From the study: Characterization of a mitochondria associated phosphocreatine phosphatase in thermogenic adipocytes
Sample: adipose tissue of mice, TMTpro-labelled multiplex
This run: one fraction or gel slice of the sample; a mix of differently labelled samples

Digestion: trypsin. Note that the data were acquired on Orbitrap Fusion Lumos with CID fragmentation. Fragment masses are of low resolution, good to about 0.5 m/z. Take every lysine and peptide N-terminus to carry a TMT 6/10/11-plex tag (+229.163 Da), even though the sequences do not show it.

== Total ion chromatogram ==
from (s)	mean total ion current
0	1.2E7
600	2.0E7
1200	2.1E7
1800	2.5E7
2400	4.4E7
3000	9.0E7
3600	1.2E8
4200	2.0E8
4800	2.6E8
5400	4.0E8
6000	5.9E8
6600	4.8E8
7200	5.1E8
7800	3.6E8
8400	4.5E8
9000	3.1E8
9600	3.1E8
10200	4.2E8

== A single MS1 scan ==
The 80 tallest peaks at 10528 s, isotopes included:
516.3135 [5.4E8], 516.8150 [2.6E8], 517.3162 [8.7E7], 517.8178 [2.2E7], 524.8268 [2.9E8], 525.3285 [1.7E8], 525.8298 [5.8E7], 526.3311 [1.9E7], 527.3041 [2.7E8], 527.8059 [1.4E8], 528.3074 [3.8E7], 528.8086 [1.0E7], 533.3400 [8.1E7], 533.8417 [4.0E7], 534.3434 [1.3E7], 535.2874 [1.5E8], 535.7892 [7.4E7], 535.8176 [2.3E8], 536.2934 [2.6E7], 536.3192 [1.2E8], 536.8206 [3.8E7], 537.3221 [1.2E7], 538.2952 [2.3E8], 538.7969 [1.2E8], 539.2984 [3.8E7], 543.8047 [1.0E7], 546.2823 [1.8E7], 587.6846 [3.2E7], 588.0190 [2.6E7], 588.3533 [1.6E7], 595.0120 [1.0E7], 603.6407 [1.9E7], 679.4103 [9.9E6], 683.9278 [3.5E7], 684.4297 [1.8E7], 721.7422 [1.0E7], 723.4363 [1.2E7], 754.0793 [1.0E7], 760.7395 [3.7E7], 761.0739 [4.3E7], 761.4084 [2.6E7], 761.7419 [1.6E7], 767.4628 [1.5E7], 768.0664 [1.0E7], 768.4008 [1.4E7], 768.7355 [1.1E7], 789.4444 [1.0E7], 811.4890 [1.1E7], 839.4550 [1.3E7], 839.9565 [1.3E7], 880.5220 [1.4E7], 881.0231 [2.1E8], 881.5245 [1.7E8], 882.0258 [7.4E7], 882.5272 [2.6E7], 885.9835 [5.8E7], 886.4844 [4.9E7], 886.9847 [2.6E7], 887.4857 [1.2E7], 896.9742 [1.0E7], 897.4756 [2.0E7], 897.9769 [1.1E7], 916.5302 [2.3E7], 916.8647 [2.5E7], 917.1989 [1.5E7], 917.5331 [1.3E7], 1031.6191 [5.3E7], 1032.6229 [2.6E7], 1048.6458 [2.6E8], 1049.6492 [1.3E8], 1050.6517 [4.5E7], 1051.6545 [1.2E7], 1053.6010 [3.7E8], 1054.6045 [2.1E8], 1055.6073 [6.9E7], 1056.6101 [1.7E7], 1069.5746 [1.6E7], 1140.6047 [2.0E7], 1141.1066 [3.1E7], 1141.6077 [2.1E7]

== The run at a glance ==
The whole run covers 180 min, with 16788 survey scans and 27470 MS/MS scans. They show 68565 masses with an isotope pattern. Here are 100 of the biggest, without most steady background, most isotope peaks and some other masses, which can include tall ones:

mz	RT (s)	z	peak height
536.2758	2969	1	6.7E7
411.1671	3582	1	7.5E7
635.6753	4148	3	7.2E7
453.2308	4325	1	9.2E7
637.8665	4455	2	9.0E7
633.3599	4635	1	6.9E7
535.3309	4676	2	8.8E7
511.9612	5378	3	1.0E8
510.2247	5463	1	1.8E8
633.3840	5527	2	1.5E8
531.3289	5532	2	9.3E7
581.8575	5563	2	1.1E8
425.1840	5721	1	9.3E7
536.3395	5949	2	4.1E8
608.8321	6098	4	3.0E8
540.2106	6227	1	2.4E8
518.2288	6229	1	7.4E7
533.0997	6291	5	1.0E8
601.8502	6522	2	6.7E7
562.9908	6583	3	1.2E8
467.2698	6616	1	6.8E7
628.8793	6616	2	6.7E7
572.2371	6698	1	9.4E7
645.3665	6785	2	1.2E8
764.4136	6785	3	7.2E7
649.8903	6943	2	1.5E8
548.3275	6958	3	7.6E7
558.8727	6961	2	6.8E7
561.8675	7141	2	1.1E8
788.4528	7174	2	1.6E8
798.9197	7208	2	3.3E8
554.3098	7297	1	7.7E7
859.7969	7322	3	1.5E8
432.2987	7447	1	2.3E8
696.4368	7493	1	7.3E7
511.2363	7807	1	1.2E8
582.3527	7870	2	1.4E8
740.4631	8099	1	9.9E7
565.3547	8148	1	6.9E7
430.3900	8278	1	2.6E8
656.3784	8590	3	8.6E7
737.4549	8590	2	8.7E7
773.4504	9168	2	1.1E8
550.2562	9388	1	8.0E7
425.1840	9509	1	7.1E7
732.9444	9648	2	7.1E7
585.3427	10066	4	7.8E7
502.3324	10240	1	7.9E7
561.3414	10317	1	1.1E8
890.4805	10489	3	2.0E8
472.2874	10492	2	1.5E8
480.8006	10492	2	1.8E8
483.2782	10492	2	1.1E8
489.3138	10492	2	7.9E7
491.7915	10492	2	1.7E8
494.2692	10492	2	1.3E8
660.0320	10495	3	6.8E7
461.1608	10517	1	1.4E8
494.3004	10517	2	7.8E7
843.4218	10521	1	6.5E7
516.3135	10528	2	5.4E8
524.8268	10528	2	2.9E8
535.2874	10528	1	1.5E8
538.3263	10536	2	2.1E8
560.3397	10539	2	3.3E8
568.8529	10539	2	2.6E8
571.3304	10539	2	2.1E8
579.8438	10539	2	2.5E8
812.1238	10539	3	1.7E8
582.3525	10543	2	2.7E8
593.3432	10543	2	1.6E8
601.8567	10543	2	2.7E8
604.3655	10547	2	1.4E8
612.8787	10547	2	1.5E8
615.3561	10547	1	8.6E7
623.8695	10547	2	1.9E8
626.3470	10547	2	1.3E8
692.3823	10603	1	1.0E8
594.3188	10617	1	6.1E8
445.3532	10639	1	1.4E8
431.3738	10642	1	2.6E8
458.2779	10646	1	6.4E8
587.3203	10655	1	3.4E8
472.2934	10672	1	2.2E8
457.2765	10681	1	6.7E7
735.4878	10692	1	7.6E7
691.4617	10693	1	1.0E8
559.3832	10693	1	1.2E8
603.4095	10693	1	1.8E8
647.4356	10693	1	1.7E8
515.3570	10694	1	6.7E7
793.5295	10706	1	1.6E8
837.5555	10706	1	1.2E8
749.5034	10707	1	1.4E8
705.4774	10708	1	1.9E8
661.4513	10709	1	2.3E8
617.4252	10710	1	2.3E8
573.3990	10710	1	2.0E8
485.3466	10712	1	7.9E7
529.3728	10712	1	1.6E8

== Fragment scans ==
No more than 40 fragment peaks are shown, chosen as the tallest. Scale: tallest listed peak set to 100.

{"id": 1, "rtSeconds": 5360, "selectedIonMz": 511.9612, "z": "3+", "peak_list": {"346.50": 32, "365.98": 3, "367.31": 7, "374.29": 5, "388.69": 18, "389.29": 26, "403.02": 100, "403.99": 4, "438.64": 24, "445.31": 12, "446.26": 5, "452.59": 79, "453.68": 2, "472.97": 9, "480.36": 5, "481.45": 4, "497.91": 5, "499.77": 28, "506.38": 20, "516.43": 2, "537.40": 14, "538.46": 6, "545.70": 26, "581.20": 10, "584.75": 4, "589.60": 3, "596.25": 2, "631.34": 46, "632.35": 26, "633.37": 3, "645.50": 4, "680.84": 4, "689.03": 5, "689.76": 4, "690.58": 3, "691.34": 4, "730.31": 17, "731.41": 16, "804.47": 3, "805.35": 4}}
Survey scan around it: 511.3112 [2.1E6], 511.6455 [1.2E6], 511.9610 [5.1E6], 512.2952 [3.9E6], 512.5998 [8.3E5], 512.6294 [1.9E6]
Peaks accounted for: 374.29 y(3); 445.31 y(4); 516.43 y(5); 631.34 y(6); 730.31 y(7); 365.98 y(7)++; 499.77 y(10)++; 367.31 b(1); 480.36 b(2); 537.40 b(3); 346.50 b(5)++; 804.47 b(6); 403.02 b(6)++; 452.59 b(7)++; 545.70 b(9)++; 581.20 b(10)++; 506.38 precursor-H2O+++; 446.26 y(4) 13C; 538.46 b(3) 13C
Peptide candidates:
#1 HLGPGLVDAAQAR 99%

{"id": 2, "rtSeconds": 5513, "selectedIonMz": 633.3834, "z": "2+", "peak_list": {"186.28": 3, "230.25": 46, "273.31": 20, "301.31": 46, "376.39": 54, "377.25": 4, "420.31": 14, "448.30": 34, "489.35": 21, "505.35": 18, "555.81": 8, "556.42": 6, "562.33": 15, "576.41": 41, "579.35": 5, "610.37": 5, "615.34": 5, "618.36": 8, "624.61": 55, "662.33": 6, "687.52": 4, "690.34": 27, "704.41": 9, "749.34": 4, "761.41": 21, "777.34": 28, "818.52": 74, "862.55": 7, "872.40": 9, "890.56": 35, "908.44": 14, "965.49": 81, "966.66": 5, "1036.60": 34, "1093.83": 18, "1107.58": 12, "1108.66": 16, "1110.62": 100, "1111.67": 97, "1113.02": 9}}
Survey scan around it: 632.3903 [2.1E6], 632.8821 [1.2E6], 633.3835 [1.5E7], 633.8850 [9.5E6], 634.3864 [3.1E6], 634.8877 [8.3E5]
Peaks accounted for: 376.39 y(1); 489.35 y(2); 576.41 y(3); 704.41 y(4); 761.41 y(5); 818.52 y(6); 965.49 y(7); 301.31 b(1); 448.30 b(2); 505.35 b(3); 562.33 b(4); 690.34 b(5); 777.34 b(6); 890.56 b(7); 687.52 y(4)-NH3; 872.40 b(7)-H2O; 273.31 a(1); 420.31 a(2); 662.33 a(5); 749.34 a(6); 862.55 a(7); 624.61 precursor-H2O++; 377.25 y(1) 13C; 966.66 y(7) 13C
Peptide candidates:
#1 AFGGQSLK 99%

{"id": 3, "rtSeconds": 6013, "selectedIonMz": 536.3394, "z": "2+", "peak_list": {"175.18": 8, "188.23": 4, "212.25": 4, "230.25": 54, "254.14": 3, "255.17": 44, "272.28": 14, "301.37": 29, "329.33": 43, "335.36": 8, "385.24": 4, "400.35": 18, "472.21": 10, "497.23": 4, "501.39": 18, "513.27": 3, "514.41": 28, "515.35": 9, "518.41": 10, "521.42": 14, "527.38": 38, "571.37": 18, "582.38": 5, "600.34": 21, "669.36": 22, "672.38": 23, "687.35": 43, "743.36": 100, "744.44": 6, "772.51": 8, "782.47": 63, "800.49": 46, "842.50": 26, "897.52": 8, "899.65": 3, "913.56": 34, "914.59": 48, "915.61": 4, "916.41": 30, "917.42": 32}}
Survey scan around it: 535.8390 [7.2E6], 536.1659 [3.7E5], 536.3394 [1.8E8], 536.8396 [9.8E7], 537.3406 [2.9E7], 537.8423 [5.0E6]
Peaks accounted for: 175.18 y(1); 272.28 y(2); 385.24 y(3); 472.21 y(4); 571.37 y(5); 672.38 y(6); 743.36 y(7); 329.33 b(1); 400.35 b(2); 501.39 b(3); 600.34 b(4); 687.35 b(5); 800.49 b(6); 897.52 b(7); 254.14 y(2)-H2O; 582.38 b(4)-H2O; 669.36 b(5)-H2O; 782.47 b(6)-H2O; 301.37 a(1); 772.51 a(6); 527.38 precursor-H2O++; 744.44 y(7) 13C
Peptide candidates:
#1 VATVSLPR 99%

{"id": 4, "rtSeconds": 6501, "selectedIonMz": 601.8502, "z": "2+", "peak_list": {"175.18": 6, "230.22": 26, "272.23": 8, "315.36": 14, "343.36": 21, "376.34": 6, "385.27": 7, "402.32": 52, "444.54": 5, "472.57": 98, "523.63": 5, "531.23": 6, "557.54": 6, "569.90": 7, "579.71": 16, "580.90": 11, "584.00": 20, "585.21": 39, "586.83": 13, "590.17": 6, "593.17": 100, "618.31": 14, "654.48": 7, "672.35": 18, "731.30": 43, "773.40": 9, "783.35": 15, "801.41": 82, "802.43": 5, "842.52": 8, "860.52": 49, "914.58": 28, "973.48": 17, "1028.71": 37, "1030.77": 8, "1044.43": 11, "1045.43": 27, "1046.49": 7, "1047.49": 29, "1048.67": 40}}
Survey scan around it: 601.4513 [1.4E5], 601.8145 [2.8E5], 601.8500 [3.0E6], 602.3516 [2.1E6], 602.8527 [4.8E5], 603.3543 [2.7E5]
Peaks accounted for: 175.18 y(1); 402.32 y(3); 531.23 y(4); 618.31 y(5); 731.30 y(6); 860.52 y(7); 343.36 b(1); 472.57 b(2); 585.21 b(3); 672.35 b(4); 801.41 b(5); 914.58 b(6); 1028.71 b(7); 272.23 y(2)-NH3; 385.27 y(3)-NH3; 842.52 y(7)-H2O; 654.48 b(4)-H2O; 783.35 b(5)-H2O; 315.36 a(1); 444.54 a(2); 557.54 a(3); 773.40 a(5); 593.17 precursor-H2O++; 802.43 b(5) 13C
Peptide candidates:
#1 IEISELNR 99%

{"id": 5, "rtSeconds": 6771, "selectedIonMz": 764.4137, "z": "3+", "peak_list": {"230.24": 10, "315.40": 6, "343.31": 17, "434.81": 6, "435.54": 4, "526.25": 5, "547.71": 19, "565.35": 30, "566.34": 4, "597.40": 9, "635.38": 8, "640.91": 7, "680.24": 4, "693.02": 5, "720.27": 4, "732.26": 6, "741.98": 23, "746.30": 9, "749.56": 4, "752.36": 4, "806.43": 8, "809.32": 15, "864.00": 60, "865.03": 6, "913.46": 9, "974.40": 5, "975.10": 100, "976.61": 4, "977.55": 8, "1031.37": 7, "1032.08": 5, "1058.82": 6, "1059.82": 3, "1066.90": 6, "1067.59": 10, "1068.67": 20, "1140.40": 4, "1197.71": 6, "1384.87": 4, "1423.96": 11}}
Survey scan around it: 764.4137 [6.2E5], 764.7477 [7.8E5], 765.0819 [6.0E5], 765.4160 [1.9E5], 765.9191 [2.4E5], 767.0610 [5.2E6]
Peaks accounted for: 565.35 y(4); 680.24 y(5); 809.32 y(6); 1197.71 y(10); 1423.96 y(12); 975.10 y(15)++; 343.31 b(1); 434.81 b(4)++; 547.71 b(6)++; 597.40 b(7)++; 640.91 b(8)++; 741.98 b(10)++; 806.43 b(11)++; 864.00 b(12)++; 913.46 b(13)++; 977.55 b(14)++; 315.40 a(1); 566.34 y(4) 13C
Peptide candidates:
#1 LPAKPEVSSDEDVQYR 99%

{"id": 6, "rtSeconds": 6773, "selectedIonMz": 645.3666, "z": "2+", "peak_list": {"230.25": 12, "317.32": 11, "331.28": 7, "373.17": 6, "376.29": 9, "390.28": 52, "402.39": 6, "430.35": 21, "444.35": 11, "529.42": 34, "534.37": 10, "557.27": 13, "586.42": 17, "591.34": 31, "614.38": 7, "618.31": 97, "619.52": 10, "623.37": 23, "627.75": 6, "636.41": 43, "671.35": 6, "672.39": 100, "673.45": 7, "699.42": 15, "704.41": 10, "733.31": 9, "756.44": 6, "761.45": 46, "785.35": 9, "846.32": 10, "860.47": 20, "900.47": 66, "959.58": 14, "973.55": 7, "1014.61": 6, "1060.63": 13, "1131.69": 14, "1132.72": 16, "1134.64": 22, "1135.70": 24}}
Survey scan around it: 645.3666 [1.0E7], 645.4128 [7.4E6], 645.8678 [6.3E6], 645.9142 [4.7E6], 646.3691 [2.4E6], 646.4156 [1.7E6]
Peaks accounted for: 390.28 y(3); 618.31 y(5); 733.31 y(6); 846.32 y(7); 959.58 y(8); 331.28 b(1); 444.35 b(2); 557.27 b(3); 672.39 b(4); 785.35 b(5); 900.47 b(6); 1014.61 b(7); 373.17 y(3)-NH3; 529.42 a(3); 636.41 precursor-H2O++; 673.45 b(4) 13C
Peptide candidates:
#1 TLLDIDNTR 99%

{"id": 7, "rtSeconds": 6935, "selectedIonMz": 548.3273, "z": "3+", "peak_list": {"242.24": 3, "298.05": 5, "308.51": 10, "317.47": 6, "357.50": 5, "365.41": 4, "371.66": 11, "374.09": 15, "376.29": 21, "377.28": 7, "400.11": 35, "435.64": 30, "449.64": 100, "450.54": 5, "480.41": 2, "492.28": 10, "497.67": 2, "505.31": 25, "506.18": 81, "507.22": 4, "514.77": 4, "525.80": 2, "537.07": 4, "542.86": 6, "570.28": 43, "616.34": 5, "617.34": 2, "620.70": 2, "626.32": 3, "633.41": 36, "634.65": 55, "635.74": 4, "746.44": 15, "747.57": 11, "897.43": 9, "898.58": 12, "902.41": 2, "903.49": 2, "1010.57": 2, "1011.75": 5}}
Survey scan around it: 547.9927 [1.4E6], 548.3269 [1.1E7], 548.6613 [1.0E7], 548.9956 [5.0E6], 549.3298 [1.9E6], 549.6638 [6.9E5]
Peaks accounted for: 376.29 y(1); 505.31 y(2); 633.41 y(3); 746.44 y(4); 374.09 y(4)++; 902.41 y(6); 525.80 y(7)++; 480.41 b(2); 371.66 b(4)++; 400.11 b(5)++; 897.43 b(6); 449.64 b(6)++; 1010.57 b(7); 506.18 b(7)++; 570.28 b(8)++; 634.65 b(9)++; 616.34 y(3)-NH3; 377.28 y(1) 13C; 617.34 y(3)-NH3 13C
Peptide candidates:
#1 IHNFGVIQEK 99%

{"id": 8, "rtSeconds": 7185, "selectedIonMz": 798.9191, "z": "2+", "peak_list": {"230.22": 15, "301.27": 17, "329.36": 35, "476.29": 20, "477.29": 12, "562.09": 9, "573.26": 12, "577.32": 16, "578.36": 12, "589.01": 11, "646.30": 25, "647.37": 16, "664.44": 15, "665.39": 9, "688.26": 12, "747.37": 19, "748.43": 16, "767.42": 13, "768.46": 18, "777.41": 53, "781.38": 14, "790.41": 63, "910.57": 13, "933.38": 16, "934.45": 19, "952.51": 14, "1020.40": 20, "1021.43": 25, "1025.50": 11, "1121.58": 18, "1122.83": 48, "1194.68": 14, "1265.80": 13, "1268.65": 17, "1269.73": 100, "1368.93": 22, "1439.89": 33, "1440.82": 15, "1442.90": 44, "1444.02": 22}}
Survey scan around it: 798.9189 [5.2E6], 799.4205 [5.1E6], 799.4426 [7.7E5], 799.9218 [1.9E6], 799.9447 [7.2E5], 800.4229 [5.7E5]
Peaks accounted for: 646.30 y(8); 747.37 y(9); 933.38 y(10); 1020.40 y(11); 1121.58 y(12); 1268.65 y(13); 329.36 b(1); 476.29 b(2); 577.32 b(3); 664.44 b(4); 934.45 b(6)-NH3; 301.27 a(1)
Peptide candidates:
#1 VFTSWTGGGAAASR 99%

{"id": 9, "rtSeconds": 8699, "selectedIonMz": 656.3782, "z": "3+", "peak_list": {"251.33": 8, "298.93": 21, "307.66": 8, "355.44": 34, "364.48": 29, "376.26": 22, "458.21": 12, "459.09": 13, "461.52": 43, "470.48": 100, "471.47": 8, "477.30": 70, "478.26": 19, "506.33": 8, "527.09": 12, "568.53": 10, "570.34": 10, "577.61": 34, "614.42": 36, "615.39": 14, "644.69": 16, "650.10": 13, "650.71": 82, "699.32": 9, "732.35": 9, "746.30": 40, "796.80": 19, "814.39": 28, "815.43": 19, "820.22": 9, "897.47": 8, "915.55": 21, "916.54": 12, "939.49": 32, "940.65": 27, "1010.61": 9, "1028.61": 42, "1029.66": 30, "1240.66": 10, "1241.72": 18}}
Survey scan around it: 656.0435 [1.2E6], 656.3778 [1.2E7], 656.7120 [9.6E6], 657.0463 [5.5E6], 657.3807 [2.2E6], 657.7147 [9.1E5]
Peaks accounted for: 376.26 y(1); 477.30 y(2); 614.42 y(3); 307.66 y(3)++; 364.48 y(4)++; 939.49 y(6); 470.48 y(6)++; 527.09 y(7)++; 577.61 y(8)++; 820.22 y(12)++; 570.34 b(3); 814.39 b(5); 915.55 b(6); 458.21 b(6)++; 1028.61 b(7); 1240.66 b(9); 746.30 b(11)++; 796.80 b(12)++; 568.53 y(8)-H2O++; 897.47 b(6)-H2O; 699.32 b(4) or y(10)++; 650.71 precursor-H2O+++; 478.26 y(2) 13C; 615.39 y(3) 13C; 815.43 b(5) 13C; 916.54 b(6) 13C; 1029.66 b(7) 13C
Peptide candidates:
#1 VLQEDTLPDLHTK 99%

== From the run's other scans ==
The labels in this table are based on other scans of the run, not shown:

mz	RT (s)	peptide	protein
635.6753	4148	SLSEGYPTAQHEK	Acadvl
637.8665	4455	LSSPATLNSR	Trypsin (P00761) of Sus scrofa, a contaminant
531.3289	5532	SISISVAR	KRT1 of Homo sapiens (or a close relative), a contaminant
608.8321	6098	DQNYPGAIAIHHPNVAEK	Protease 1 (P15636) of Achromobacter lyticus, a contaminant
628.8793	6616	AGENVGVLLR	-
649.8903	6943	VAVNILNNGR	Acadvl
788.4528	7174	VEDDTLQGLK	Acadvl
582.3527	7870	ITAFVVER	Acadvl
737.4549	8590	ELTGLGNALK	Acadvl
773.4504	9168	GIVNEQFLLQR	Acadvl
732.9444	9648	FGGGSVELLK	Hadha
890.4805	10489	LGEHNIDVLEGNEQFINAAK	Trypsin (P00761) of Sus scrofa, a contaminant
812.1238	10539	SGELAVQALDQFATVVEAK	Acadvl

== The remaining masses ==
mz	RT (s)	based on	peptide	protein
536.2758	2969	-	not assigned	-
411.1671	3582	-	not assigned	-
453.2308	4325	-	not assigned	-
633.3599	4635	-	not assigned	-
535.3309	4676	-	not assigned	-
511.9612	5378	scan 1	HLGPGLVDAAQAR	Aoc3 (or a close relative)
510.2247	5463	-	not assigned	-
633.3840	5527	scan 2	AFGGQSLK	Sdha
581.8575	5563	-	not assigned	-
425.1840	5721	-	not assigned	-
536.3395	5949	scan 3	VATVSLPR	Trypsin (P00761) of Sus scrofa, a contaminant
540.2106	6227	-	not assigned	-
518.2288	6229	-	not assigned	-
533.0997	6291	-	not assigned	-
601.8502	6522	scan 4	IEISELNR	KRT1 of Homo sapiens (or a close relative), a contaminant
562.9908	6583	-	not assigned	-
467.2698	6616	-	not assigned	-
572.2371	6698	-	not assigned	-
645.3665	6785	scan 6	TLLDIDNTR	KRT9 of Homo sapiens (or a close relative), a contaminant
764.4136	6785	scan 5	LPAKPEVSSDEDVQYR	Hadha
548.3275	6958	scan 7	IHNFGVIQEK	Acadvl
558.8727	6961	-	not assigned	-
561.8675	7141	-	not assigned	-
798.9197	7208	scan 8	VFTSWTGGGAAASR	Protease 1 (P15636) of Achromobacter lyticus, a contaminant
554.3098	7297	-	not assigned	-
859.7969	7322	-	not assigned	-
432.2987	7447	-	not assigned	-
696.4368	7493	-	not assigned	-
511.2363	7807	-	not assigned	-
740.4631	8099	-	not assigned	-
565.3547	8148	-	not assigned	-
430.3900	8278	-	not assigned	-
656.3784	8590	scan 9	VLQEDTLPDLHTK	Bsg
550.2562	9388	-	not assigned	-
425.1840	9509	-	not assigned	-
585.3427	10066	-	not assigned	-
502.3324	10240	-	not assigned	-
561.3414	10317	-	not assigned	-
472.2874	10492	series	likely a PEG-type polymer or detergent, in a series 44.026 Da apart in neutral mass	-
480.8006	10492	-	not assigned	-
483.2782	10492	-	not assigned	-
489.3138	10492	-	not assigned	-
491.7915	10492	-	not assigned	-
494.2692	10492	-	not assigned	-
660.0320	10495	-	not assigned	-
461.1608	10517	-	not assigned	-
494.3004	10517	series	likely a PEG-type polymer or detergent, in a series 44.026 Da apart in neutral mass	-
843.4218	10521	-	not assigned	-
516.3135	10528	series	likely a PEG-type polymer or detergent, in a series 44.026 Da apart in neutral mass	-
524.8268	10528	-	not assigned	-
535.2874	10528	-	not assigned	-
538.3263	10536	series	likely a PEG-type polymer or detergent, in a series 44.026 Da apart in neutral mass	-
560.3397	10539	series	likely a PEG-type polymer or detergent, in a series 44.026 Da apart in neutral mass	-
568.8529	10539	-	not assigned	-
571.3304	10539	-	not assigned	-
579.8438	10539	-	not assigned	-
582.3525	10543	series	likely a PEG-type polymer or detergent, in a series 44.026 Da apart in neutral mass	-
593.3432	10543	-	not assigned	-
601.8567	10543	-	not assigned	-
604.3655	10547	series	likely a PEG-type polymer or detergent, in a series 44.026 Da apart in neutral mass	-
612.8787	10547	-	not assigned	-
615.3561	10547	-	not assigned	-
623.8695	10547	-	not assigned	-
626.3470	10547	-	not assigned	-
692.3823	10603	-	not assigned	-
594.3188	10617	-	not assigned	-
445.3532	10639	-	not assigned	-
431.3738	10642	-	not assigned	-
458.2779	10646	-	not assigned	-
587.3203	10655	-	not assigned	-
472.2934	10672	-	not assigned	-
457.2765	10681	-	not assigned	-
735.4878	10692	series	likely a PEG-type polymer or detergent, in a series 44.026 Da apart in neutral mass	-
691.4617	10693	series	likely a PEG-type polymer or detergent, in a series 44.026 Da apart in neutral mass	-
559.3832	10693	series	likely a PEG-type polymer or detergent, in a series 44.026 Da apart in neutral mass	-
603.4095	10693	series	likely a PEG-type polymer or detergent, in a series 44.026 Da apart in neutral mass	-
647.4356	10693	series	likely a PEG-type polymer or detergent, in a series 44.026 Da apart in neutral mass	-
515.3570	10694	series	likely a PEG-type polymer or detergent, in a series 44.026 Da apart in neutral mass	-
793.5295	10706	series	likely a PEG-type polymer or detergent, in a series 44.026 Da apart in neutral mass	-
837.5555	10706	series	likely a PEG-type polymer or detergent, in a series 44.026 Da apart in neutral mass	-
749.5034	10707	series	likely a PEG-type polymer or detergent, in a series 44.026 Da apart in neutral mass	-
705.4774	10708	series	likely a PEG-type polymer or detergent, in a series 44.026 Da apart in neutral mass	-
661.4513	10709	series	likely a PEG-type polymer or detergent, in a series 44.026 Da apart in neutral mass	-
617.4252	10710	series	likely a PEG-type polymer or detergent, in a series 44.026 Da apart in neutral mass	-
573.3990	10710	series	likely a PEG-type polymer or detergent, in a series 44.026 Da apart in neutral mass	-
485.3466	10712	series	likely a PEG-type polymer or detergent, in a series 44.026 Da apart in neutral mass	-
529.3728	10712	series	likely a PEG-type polymer or detergent, in a series 44.026 Da apart in neutral mass	-

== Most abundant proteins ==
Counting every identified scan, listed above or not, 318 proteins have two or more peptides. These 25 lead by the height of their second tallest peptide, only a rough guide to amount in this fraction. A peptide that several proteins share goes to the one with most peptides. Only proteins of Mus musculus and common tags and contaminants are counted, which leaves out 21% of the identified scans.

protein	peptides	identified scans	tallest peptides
Protease 1 (P15636, Achromobacter lyticus), a common contaminant	16	45	3.3E8 3.0E8 6.3E7
Trypsin (P00761, Sus scrofa), a common contaminant	9	12	4.1E8 2.0E8 9.0E7
Very long-chain specific acyl-CoA dehydrogenase, mitochondrial (Acadvl, P50544)	47	149	1.7E8 1.6E8 1.5E8
Trifunctional enzyme subunit alpha, mitochondrial (Hadha, Q8BMS1)	30	46	7.2E7 7.1E7 4.6E7
Keratin, type II cytoskeletal 1 (KRT1, P04264, Homo sapiens), a common contaminant	32	62	9.3E7 6.9E7 6.7E7
Basigin (Bsg, P18572)	13	33	8.6E7 6.4E7 5.6E7
Keratin, type I cytoskeletal 9 (KRT9, P35527, Homo sapiens), a common contaminant	28	44	1.2E8 6.3E7 3.4E7
Mitochondrial brown fat uncoupling protein 1 (Ucp1, P12242)	11	29	6.2E7 6.0E7 4.2E7
Keratin, type I cytoskeletal 10 (KRT10, P13645, Homo sapiens), a common contaminant	23	34	4.9E7 4.6E7 2.9E7
Amine oxidase [copper-containing] 3 (Aoc3, O70423)	17	46	1.0E8 4.2E7 4.0E7
Succinate dehydrogenase [ubiquinone] flavoprotein subunit, mitochondrial (Sdha, Q8K2B3)	20	40	1.5E8 3.7E7 2.2E7
Lysosome membrane protein 2 (Scarb2, O35114)	11	15	5.9E7 2.8E7 1.4E7
Trifunctional enzyme subunit beta, mitochondrial (Hadhb, Q99JY0)	16	34	3.6E7 2.5E7 2.1E7
Hexokinase-4 (Gck, P52792)	15	52	4.5E7 2.4E7 1.9E7
Stress-70 protein, mitochondrial (Hspa9, P38647)	25	47	2.6E7 2.3E7 1.6E7
Keratin, type II cytoskeletal 2 epidermal (KRT2, P35908, Homo sapiens), a common contaminant	28	43	2.6E7 2.3E7 1.6E7
Complement factor H (Cfh, P06909)	14	26	2.8E7 2.2E7 1.9E7
ADP/ATP translocase 2 (Slc25a5, P51881)	10	12	4.3E7 2.2E7 1.4E7
ATP synthase F(1) complex catalytic subunit beta, mitochondrial (Atp5f1b, P56480)	11	38	3.5E7 1.7E7 9.3E6
Lysosome-associated membrane glycoprotein 1 (Lamp1, P11438)	4	25	2.0E7 1.6E7 4.1E6
Estrogen-related receptor gamma (Esrrg, P62509)	4	8	2.5E7 1.6E7 1.1E6
Pyruvate carboxylase, mitochondrial (Pc, Q05920)	25	34	2.1E7 1.4E7 1.3E7
Glutamate dehydrogenase 1, mitochondrial (Glud1, P26443)	20	26	1.7E7 1.3E7 1.1E7
Cytochrome b-c1 complex subunit Rieske, mitochondrial (Uqcrfs1, Q9CR68)	9	10	3.0E7 1.3E7 1.3E7
Mitochondrial inner membrane m-AAA protease component AFG3L2 (Afg3l2, Q8JZQ2)	25	33	2.2E7 1.1E7 1.0E7